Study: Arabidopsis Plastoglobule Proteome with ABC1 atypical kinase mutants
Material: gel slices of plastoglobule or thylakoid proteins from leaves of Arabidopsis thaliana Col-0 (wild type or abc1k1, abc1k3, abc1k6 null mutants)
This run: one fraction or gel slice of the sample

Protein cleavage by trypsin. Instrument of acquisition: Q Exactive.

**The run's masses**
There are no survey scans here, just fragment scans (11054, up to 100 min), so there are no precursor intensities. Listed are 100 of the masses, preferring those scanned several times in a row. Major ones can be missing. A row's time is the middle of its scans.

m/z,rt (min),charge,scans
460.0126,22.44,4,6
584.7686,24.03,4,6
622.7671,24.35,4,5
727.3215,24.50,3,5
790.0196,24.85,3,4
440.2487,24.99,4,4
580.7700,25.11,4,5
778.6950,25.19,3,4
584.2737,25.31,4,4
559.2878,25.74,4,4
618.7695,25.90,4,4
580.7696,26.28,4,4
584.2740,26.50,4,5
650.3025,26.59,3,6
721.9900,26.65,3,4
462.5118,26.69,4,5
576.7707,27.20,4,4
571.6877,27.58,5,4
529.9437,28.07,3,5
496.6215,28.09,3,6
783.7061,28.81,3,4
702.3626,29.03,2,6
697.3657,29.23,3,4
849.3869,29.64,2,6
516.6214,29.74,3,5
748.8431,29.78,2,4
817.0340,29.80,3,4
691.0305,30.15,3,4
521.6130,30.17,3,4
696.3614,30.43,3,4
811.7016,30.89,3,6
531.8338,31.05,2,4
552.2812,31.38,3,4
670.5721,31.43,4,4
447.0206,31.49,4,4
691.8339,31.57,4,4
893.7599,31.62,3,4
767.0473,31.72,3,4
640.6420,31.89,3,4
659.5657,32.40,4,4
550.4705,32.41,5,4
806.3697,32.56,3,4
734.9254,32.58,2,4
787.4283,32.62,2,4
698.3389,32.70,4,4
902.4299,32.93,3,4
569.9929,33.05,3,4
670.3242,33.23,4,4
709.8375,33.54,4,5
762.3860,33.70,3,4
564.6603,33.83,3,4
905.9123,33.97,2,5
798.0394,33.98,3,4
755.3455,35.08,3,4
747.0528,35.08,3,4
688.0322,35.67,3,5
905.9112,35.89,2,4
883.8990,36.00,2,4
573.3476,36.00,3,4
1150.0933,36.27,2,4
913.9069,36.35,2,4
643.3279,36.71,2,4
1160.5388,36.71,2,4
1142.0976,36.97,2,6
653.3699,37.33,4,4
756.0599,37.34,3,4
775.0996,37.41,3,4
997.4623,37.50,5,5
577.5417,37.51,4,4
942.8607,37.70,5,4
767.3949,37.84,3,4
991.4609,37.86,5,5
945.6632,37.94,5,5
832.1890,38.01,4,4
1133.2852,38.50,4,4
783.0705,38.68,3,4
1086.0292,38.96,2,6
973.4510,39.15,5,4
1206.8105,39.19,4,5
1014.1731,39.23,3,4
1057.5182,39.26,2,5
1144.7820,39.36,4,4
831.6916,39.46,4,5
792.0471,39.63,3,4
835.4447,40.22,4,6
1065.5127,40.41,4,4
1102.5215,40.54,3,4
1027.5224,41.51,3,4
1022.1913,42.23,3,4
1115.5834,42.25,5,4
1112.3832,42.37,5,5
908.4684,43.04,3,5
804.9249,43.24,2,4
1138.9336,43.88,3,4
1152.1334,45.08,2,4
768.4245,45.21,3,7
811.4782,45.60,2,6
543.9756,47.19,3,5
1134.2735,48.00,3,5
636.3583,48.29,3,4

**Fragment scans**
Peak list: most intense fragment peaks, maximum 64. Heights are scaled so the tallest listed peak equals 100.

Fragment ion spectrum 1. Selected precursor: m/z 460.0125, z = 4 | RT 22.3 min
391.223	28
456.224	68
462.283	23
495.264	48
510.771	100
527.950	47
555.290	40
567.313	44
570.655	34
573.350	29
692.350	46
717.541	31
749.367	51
Explained peaks: 456.224 = y4, 462.283 = int KPHV, 495.264 = y14^3, 510.771 = y10^2, 555.290 = y5, 567.313 = y11^2, 573.350 = b11^2, 692.350 = y6, 749.367 = y7
Top candidate: KKPHVNIGTIGHVDHGK
How sure: 90%
Protein: Elongation factor Tu, chloroplastic (TUFA, P17745)

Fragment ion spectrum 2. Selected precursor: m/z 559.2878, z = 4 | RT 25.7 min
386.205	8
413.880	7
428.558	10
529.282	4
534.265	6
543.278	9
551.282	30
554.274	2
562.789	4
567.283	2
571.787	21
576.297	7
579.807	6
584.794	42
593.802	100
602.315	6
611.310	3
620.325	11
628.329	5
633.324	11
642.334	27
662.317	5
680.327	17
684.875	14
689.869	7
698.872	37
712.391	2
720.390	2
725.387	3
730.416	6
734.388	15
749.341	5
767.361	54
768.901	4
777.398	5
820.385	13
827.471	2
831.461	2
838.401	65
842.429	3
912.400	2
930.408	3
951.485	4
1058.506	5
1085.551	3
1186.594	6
Explained peaks: 386.205 = y3-H2O, 428.558 = b11^3, 534.265 = y4-NH3, 543.278 = b9^2, 551.282 = y4, 584.794 = b10-H2O^2, 593.802 = b10^2, 602.315 = b5, 633.324 = b11-H2O^2, 642.334 = b11^2, 662.317 = y5-H2O, 680.327 = y5, 689.869 = b12-H2O^2, 698.872 = b12^2, 712.391 = b6-H2O, 725.387 = b13-H2O^2, 730.416 = b6, 734.388 = b13^2, 749.341 = y6-H2O, 767.361 = y6, 768.901 = b14-H2O^2, 820.385 = y7-H2O, 827.471 = b7, 838.401 = y7, 842.429 = b15^2, 951.485 = y8, 1085.551 = b9, 1186.594 = b10
Top candidate: KKDETKPEETPIASEFEQK
How sure: 99%
Protein: Dehydrin ERD14 (ERD14, P42763)

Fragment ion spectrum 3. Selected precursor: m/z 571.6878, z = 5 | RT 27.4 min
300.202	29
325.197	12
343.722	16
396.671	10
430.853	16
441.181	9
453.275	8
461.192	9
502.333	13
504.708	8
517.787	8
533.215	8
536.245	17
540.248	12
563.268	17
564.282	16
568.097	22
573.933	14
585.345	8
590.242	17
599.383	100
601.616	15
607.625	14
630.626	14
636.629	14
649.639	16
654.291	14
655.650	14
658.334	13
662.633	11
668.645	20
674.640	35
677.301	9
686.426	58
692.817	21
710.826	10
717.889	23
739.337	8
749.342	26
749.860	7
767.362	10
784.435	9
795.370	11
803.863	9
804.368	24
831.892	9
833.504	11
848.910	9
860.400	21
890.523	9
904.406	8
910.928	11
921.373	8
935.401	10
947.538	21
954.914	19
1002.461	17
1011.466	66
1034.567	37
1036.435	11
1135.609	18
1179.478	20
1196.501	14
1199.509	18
Explained peaks: 300.202 = y5^2, 343.722 = y6^2, 396.671 = b7^2, 441.181 = b4, 461.192 = b8^2, 502.333 = y4, 504.708 = b9^2, 517.787 = y10^2, 533.215 = b10^2, 536.245 = b15^3, 540.248 = b5, 568.097 = precursor-H2O^5, 573.933 = b16^3, 590.242 = b11^2, 599.383 = y5, 607.625 = b17^3, 636.629 = b18^3, 654.291 = b12^2, 655.650 = b19^3, 674.640 = b20^3, 677.301 = b6, 686.426 = y6, 710.826 = b13^2, 717.889 = y14^2, 739.337 = b14^2, 803.863 = b15^2, 833.504 = y7, 860.400 = b16^2, 890.523 = y8, 910.928 = b17^2, 921.373 = b8, 947.538 = y9, 1002.461 = b20-H2O^2, 1011.466 = b20^2, 1034.567 = y10, 1135.609 = y11, 1179.478 = b11
Top candidate: SHSEVHDESGNKIGEITSGGFSPNLKK
How sure: 98%
Protein: Aminomethyltransferase, mitochondrial (GDCST, O65396)

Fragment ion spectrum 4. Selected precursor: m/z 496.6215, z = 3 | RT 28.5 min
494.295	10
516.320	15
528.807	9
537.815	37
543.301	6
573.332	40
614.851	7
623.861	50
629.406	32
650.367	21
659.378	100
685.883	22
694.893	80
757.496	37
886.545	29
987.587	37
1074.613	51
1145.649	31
Explained peaks: 494.295 = y8^2, 516.320 = y4, 528.807 = y9-H2O^2, 537.815 = y9^2, 573.332 = y10^2, 614.851 = y11-H2O^2, 623.861 = y11^2, 629.406 = y5, 650.367 = y12-H2O^2, 659.378 = y12^2, 685.883 = y13-H2O^2, 694.893 = y13^2, 757.496 = y6, 886.545 = y7, 987.587 = y8, 1074.613 = y9, 1145.649 = y10
Top candidate: VAATASTEKLELVR
How sure: 99%
Protein: NADPH-dependent alkenal/one oxidoreductase, chloroplastic (AOR, Q9ZUC1)

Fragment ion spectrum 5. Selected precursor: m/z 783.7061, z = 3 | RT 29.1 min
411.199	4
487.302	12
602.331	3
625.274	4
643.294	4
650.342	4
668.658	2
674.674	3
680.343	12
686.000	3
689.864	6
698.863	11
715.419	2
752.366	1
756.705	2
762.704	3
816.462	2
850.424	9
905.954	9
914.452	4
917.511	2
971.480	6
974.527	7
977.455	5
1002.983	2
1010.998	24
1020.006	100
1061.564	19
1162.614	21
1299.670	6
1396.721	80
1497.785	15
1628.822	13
Explained peaks: 411.199 = int PNQA, 487.302 = y4, 602.331 = y5, 643.294 = int PNQAMT, 650.342 = y12^2, 680.343 = y19^3, 689.864 = y13-H2O^2, 698.863 = y13^2, 715.419 = y6, 816.462 = y7, 850.424 = y16^2, 905.954 = y17-NH3^2, 914.452 = y17^2, 917.511 = y8, 971.480 = y18^2, 974.527 = y9, 1010.998 = y19-H2O^2, 1020.006 = y19^2, 1061.564 = y10, 1162.614 = y11, 1299.670 = y12, 1396.721 = y13, 1497.785 = y14, 1628.822 = y15
Top candidate: YM(+15.99)PNQAMTPHTSGTTIDAQLR
How sure: 99%
Protein: Formate dehydrogenase, chloroplastic/mitochondrial (FDH1, Q9S7E4)

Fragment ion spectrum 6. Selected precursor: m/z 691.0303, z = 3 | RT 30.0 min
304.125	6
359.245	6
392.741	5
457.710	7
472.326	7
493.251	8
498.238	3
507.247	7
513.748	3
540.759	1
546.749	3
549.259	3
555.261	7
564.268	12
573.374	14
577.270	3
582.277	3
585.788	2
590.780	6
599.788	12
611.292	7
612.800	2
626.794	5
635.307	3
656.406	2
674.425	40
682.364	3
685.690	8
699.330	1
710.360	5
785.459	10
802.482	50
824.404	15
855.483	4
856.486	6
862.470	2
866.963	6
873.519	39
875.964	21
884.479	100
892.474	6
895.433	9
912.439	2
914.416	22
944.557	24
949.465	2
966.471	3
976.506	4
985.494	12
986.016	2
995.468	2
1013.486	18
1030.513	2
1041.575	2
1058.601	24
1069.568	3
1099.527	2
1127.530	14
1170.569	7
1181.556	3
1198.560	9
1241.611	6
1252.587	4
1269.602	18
Explained peaks: 359.245 = y3, 392.741 = y7-H2O^2, 457.710 = b8^2, 472.326 = y4, 498.238 = b9-H2O^2, 507.247 = b9^2, 555.261 = b10-H2O^2, 564.268 = b10^2, 573.374 = y5, 590.780 = b11-H2O^2, 599.788 = b11^2, 626.794 = b12-NH3^2, 635.307 = b12^2, 656.406 = y6-H2O, 674.425 = y6, 699.330 = b13^2, 785.459 = y7-NH3, 802.482 = y7, 856.486 = y8-NH3, 873.519 = y8, 875.964 = y17-NH3^2, 884.479 = y17^2, 914.416 = b8, 944.557 = y9, 976.506 = y18-H2O^2, 985.494 = a9, 995.468 = b9-H2O, 1013.486 = b9, 1041.575 = y10-NH3, 1058.601 = y10, 1099.527 = a10, 1127.530 = b10, 1170.569 = a11, 1198.560 = b11, 1241.611 = a12, 1252.587 = b12-NH3, 1269.602 = b12
Top candidate: TW(+15.99)GGRPENVNAAQTTLLAR
How sure: 75%
Other possibilities: other (25%)
Protein: Fructose-bisphosphate aldolase 2, chloroplastic (FBA2, Q944G9), if the peptide is right

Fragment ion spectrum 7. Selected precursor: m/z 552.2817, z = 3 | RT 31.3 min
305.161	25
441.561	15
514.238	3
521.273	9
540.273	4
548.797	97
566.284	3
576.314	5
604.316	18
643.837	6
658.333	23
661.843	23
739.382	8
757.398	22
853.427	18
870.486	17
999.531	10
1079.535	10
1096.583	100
Explained peaks: 521.273 = y4, 548.797 = y9^2, 566.284 = int PEPEI, 576.314 = int PEIVH, 604.316 = y10-H2O^2, 658.333 = y5, 661.843 = y11^2, 739.382 = int PEIVHY, 757.398 = y6, 870.486 = y7, 999.531 = y8, 1096.583 = y9
Top candidate: AGGFPEPEIVHYNPK
How sure: 99%
Protein: Chloroplast stem-loop binding protein of 41 kDa b, chloroplastic (CSP41B, Q9SA52)

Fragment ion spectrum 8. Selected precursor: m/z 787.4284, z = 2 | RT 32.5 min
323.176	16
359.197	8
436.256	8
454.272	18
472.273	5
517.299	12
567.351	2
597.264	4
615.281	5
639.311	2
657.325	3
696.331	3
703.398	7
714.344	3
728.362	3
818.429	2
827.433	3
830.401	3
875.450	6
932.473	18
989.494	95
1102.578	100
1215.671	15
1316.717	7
Explained peaks: 359.197 = b4, 454.272 = b5-H2O, 472.273 = b5, 517.299 = y5, 567.351 = b6-H2O, 703.398 = y7, 818.429 = y8, 875.450 = y9, 932.473 = y10, 989.494 = y11, 1102.578 = y12, 1215.671 = y13, 1316.717 = y14
Top candidate: GVTTIIGGGDSVAAVEK
How sure: 99%
Protein: Phosphoglycerate kinase 1, chloroplastic (PGK1, Q9LD57) (or a close relative)

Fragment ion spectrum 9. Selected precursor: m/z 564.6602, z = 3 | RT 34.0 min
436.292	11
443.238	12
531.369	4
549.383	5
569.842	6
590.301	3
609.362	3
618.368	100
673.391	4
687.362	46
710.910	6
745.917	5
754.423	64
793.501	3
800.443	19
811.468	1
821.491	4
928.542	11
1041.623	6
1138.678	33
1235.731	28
Explained peaks: 436.292 = int PPLK, 443.238 = y4, 569.842 = y10^2, 590.301 = y5, 618.368 = y11^2, 687.362 = y6, 710.910 = y13^2, 745.917 = y14-NH3^2, 754.423 = y14^2, 800.443 = y7, 928.542 = y8, 1041.623 = y9, 1138.678 = y10, 1235.731 = y11
Top candidate: ALSGQPPLKLPFPGNR
How sure: 99%
Protein: Probable plastid-lipid-associated protein 3, chloroplastic (PAP3, O82291)

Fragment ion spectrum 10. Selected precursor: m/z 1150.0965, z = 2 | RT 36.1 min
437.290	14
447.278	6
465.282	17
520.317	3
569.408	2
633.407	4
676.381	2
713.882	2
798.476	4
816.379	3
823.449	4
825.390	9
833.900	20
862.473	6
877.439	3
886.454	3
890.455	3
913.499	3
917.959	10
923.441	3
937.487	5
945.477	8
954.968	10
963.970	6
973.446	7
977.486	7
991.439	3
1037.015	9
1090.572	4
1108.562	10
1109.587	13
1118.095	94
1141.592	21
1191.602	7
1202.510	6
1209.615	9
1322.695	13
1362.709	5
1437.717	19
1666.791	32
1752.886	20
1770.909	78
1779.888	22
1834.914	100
Explained peaks: 437.290 = a4, 447.278 = b4-H2O, 465.282 = b4, 520.317 = y4, 569.408 = y5-CH4SO, 633.407 = y5, 676.381 = b6, 798.476 = y7-CH4SO, 823.449 = b7, 825.390 = b15-NH3^2, 833.900 = b15^2, 862.473 = y7, 890.455 = b16^2, 913.499 = y8-CH4SO, 917.959 = y16^2, 937.487 = b8, 954.968 = b17-H2O^2, 963.970 = b17^2, 1037.015 = y18^2, 1090.572 = y9, 1108.562 = b10, 1118.095 = precursor-CH4SO^2, 1141.592 = precursor-NH3^2, 1191.602 = b11-H2O, 1209.615 = b11, 1322.695 = b12, 1362.709 = y12, 1437.717 = b13, 1666.791 = b15, 1770.909 = y16-CH4SO, 1779.888 = b16, 1834.914 = y16
Top candidate: IITHPNFNGNTLDNDIM(+15.99)LIK
How sure: 99%
Protein: Trypsin (P00761, Sus scrofa), a common contaminant

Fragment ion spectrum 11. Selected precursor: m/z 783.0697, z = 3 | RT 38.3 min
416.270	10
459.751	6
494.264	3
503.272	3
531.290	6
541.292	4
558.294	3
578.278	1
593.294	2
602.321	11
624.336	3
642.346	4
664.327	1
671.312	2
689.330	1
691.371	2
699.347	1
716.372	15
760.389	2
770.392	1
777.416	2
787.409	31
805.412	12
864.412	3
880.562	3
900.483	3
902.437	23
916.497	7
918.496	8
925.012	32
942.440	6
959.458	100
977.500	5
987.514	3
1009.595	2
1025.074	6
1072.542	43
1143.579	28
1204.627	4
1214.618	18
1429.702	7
Explained peaks: 531.290 = y5, 624.336 = b6-H2O, 642.346 = b6, 699.347 = y7-NH3, 716.372 = y7, 777.416 = a7, 787.409 = y8, 805.412 = b7, 900.483 = b8-H2O, 902.437 = y9, 918.496 = b8, 959.458 = y10, 987.514 = b9-H2O, 1072.542 = y11, 1143.579 = y12, 1204.627 = b11, 1214.618 = y13, 1429.702 = y15
Top candidate: VQLAETYLSQAALGDANADAIGR
How sure: 99%
Protein: Ribulose bisphosphate carboxylase/oxygenase activase, chloroplastic (RCA, P10896)

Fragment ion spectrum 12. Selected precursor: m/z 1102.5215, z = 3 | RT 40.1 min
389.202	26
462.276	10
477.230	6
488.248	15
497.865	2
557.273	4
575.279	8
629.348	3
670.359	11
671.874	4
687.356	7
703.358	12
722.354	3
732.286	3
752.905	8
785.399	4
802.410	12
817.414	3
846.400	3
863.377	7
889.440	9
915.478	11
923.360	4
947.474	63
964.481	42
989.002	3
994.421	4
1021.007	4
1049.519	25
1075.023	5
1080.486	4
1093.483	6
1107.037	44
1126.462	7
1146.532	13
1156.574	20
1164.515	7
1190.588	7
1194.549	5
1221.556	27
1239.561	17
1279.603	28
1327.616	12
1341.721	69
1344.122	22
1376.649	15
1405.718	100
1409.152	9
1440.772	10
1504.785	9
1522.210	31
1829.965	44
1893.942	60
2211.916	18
Explained peaks: 703.358 = y11^2, 817.414 = y13^2, 863.377 = b8, 915.478 = y15-CH4SO^2, 947.474 = y15^2, 994.421 = b9, 1021.007 = y16^2, 1049.519 = y17^2, 1093.483 = b10, 1107.037 = y18^2, 1156.574 = y19^2, 1279.603 = y21^2, 1341.721 = y11-CH4SO, 1344.122 = y22^2, 1405.718 = y11, 1504.785 = y12, 1522.210 = y26^2, 1893.942 = y15
Top candidate: YVGGIEEDMVDGFPYEVPEEYRNM(+15.99)PLLK
How sure: 90%
Protein: Peptidyl-prolyl cis-trans isomerase CYP38, chloroplastic (CYP38, Q9SSA5)

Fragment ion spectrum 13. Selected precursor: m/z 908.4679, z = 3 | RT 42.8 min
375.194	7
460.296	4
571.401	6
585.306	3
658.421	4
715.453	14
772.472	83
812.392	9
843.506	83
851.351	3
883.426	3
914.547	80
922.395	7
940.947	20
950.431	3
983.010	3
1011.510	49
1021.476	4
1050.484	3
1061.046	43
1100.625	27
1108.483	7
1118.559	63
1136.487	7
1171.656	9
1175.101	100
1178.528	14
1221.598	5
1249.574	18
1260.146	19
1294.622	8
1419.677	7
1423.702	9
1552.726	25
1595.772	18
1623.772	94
Explained peaks: 571.401 = y5, 585.306 = b6-H2O, 658.421 = y6, 715.453 = y7, 772.472 = y8, 812.392 = b15^2, 843.506 = y9, 914.547 = y10, 940.947 = b17^2, 983.010 = y18^2, 1011.510 = y19^2, 1061.046 = y20^2, 1100.625 = y11, 1118.559 = y21^2, 1171.656 = y12, 1175.101 = y22^2, 1260.146 = y24^2, 1423.702 = b13, 1552.726 = b14, 1595.772 = a15, 1623.772 = b15
Top candidate: GFGILDVGYRSEEEAWAAGGSGILLR
How sure: 99%
Protein: Photosystem II stability/assembly factor HCF136, chloroplastic (HCF136, O82660)

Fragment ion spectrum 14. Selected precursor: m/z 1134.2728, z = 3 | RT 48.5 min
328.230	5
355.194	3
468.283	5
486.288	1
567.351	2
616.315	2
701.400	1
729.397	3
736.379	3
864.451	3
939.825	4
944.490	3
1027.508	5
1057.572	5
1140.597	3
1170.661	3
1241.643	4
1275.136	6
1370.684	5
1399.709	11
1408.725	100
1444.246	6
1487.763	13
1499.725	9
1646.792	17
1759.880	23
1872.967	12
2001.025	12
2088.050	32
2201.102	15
Explained peaks: 567.351 = b6-H2O, 616.315 = int PGLGQY, 736.379 = y7, 864.451 = y8, 1027.508 = y9, 1140.597 = y10, 1241.643 = y11, 1275.136 = y23^2, 1370.684 = y12, 1399.709 = y26-H2O^2, 1408.725 = y26^2, 1444.246 = y27^2, 1487.763 = y28^2, 1499.725 = y13, 1646.792 = y14, 1759.880 = y15, 1872.967 = y16, 2001.025 = y18, 2088.050 = y19
Top candidate: TLLVSAPGLGQYISGAILFEETLYQSTTDGKK
How sure: 99%
Protein: Fructose-bisphosphate aldolase 1, chloroplastic (FBA1, Q9SJU4)

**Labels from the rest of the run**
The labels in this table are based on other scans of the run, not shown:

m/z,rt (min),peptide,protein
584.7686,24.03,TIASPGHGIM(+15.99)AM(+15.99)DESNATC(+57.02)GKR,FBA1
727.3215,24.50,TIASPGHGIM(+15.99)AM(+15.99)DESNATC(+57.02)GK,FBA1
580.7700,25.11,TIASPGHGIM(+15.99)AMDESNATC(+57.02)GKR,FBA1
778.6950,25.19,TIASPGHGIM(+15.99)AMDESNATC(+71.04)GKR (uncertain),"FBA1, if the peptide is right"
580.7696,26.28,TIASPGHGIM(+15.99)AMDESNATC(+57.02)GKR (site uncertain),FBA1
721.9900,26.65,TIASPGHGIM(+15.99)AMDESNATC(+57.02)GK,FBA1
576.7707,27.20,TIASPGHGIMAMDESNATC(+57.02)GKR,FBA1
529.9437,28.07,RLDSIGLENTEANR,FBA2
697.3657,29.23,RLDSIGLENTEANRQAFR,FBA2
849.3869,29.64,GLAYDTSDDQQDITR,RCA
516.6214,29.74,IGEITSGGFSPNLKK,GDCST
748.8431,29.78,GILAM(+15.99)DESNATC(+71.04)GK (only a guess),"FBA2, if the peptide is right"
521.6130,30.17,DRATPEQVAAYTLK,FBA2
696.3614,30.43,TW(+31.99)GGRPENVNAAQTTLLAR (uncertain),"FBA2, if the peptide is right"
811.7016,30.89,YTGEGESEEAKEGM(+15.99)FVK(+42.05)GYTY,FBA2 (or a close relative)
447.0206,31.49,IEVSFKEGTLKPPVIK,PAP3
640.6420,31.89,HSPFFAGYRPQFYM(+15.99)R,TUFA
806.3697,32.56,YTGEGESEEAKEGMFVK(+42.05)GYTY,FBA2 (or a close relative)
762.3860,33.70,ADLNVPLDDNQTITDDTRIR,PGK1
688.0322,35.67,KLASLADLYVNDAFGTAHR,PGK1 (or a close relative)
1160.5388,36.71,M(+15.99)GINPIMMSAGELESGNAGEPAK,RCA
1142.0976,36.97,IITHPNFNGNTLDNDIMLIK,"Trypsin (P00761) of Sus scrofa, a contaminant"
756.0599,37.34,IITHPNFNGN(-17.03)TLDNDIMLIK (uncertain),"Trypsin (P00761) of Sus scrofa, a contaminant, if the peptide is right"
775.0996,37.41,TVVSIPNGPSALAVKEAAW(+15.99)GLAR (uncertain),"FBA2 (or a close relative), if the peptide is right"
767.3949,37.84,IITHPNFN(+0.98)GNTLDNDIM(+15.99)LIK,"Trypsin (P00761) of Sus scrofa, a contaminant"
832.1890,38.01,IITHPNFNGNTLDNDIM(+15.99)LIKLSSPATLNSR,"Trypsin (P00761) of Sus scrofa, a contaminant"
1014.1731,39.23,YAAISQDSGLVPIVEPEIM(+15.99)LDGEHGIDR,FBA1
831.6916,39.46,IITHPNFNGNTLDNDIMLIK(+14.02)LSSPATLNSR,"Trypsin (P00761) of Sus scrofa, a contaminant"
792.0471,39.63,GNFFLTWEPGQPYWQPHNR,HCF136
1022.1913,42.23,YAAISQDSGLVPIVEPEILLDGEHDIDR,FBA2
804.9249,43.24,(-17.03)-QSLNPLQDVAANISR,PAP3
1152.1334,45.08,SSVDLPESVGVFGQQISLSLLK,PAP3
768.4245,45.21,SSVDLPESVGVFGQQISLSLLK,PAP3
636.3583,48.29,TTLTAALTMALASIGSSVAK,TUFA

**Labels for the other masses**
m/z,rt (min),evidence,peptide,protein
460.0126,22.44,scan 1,KKPHVNIGTIGHVDHGK,TUFA
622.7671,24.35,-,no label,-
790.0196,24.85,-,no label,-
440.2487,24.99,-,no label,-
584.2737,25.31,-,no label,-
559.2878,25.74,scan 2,KKDETKPEETPIASEFEQK,ERD14
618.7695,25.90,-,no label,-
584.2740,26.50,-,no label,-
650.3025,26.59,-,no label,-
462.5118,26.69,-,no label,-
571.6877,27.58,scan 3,SHSEVHDESGNKIGEITSGGFSPNLKK,GDCST
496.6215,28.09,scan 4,VAATASTEKLELVR,AOR
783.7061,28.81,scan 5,YM(+15.99)PNQAMTPHTSGTTIDAQLR,FDH1
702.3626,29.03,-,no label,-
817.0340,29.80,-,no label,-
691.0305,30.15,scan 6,TW(+15.99)GGRPENVNAAQTTLLAR (uncertain),"FBA2, if the peptide is right"
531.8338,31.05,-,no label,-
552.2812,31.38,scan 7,AGGFPEPEIVHYNPK,CSP41B
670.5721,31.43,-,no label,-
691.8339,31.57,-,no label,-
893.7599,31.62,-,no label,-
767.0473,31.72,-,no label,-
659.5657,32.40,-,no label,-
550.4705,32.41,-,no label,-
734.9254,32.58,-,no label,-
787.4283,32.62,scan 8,GVTTIIGGGDSVAAVEK,PGK1 (or a close relative)
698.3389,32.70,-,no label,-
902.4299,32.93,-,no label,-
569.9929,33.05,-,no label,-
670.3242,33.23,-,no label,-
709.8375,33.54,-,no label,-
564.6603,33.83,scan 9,ALSGQPPLKLPFPGNR,PAP3
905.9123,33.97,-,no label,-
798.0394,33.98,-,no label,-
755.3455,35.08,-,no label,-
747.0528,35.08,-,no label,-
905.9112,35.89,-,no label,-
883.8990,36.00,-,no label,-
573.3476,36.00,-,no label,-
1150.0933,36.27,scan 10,IITHPNFNGNTLDNDIM(+15.99)LIK,"Trypsin (P00761) of Sus scrofa, a contaminant"
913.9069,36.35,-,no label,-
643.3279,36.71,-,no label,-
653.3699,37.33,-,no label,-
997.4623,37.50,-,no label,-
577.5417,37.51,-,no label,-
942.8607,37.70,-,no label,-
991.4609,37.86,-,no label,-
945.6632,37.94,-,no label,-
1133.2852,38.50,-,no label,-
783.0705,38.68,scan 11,VQLAETYLSQAALGDANADAIGR,RCA
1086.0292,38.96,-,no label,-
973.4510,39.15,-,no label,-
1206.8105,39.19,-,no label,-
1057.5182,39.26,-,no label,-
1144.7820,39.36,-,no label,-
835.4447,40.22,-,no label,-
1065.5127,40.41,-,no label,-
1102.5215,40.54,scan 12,YVGGIEEDMVDGFPYEVPEEYRNM(+15.99)PLLK,CYP38
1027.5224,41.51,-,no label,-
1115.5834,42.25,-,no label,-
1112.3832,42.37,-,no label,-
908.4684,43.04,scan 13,GFGILDVGYRSEEEAWAAGGSGILLR,HCF136
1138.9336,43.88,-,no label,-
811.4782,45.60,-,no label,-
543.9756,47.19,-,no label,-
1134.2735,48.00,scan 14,TLLVSAPGLGQYISGAILFEETLYQSTTDGKK,FBA1

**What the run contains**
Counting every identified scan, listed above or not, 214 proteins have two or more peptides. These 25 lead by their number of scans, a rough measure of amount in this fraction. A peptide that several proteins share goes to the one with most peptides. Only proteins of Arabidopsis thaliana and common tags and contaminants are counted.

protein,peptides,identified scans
"Trypsin (P00761, Sus scrofa), a common contaminant",13,440
"Phosphoglycerate kinase 1, chloroplastic (PGK1, Q9LD57)",47,251
"Fructose-bisphosphate aldolase 2, chloroplastic (FBA2, Q944G9)",35,200
"Fructose-bisphosphate aldolase 1, chloroplastic (FBA1, Q9SJU4)",21,116
"Ribulose bisphosphate carboxylase/oxygenase activase, chloroplastic (RCA, P10896)",32,111
"Photosystem II stability/assembly factor HCF136, chloroplastic (HCF136, O82660)",27,83
"NADPH-dependent alkenal/one oxidoreductase, chloroplastic (AOR, Q9ZUC1)",27,79
"Peptidyl-prolyl cis-trans isomerase CYP38, chloroplastic (CYP38, Q9SSA5)",29,71
"Probable plastid-lipid-associated protein 3, chloroplastic (PAP3, O82291)",14,62
"Aminomethyltransferase, mitochondrial (GDCST, O65396)",21,51
"Protease Do-like 1, chloroplastic (DEGP1, O22609)",21,50
"Chloroplast stem-loop binding protein of 41 kDa b, chloroplastic (CSP41B, Q9SA52)",22,49
"Sedoheptulose-1,7-bisphosphatase, chloroplastic (At3g55800, P46283)",20,48
"Elongation factor Tu, chloroplastic (TUFA, P17745)",15,44
"Keratin, type II cytoskeletal 1 (KRT1, P04264, Homo sapiens), a common contaminant",25,38
"Annexin D1 (ANN1, Q9SYT0)",20,33
"Protease Do-like 8, chloroplastic (DEGP8, Q9LU10)",20,33
"Phosphoglycerate kinase 2, chloroplastic (At1g56190, P50318)",15,30
"Porphobilinogen deaminase, chloroplastic (HEMC, Q43316)",18,28
"(S)-2-hydroxy-acid oxidase (AT9943_LOCUS11023, A0A7G2EKV9)",16,27
"Photosystem II CP47 reaction center protein (psbB, P56777)",15,27
"Glycerate dehydrogenase HPR, peroxisomal (HPR, Q9C9W5)",18,26
"D-glycerate 3-kinase, chloroplastic (GLYK, Q944I4)",18,25
"Keratin, type I cytoskeletal 10 (KRT10, P13645, Homo sapiens), a common contaminant",16,25
"Isocitrate dehydrogenase [NAD] regulatory subunit 1, mitochondrial (IDH1, Q8LFC0)",14,25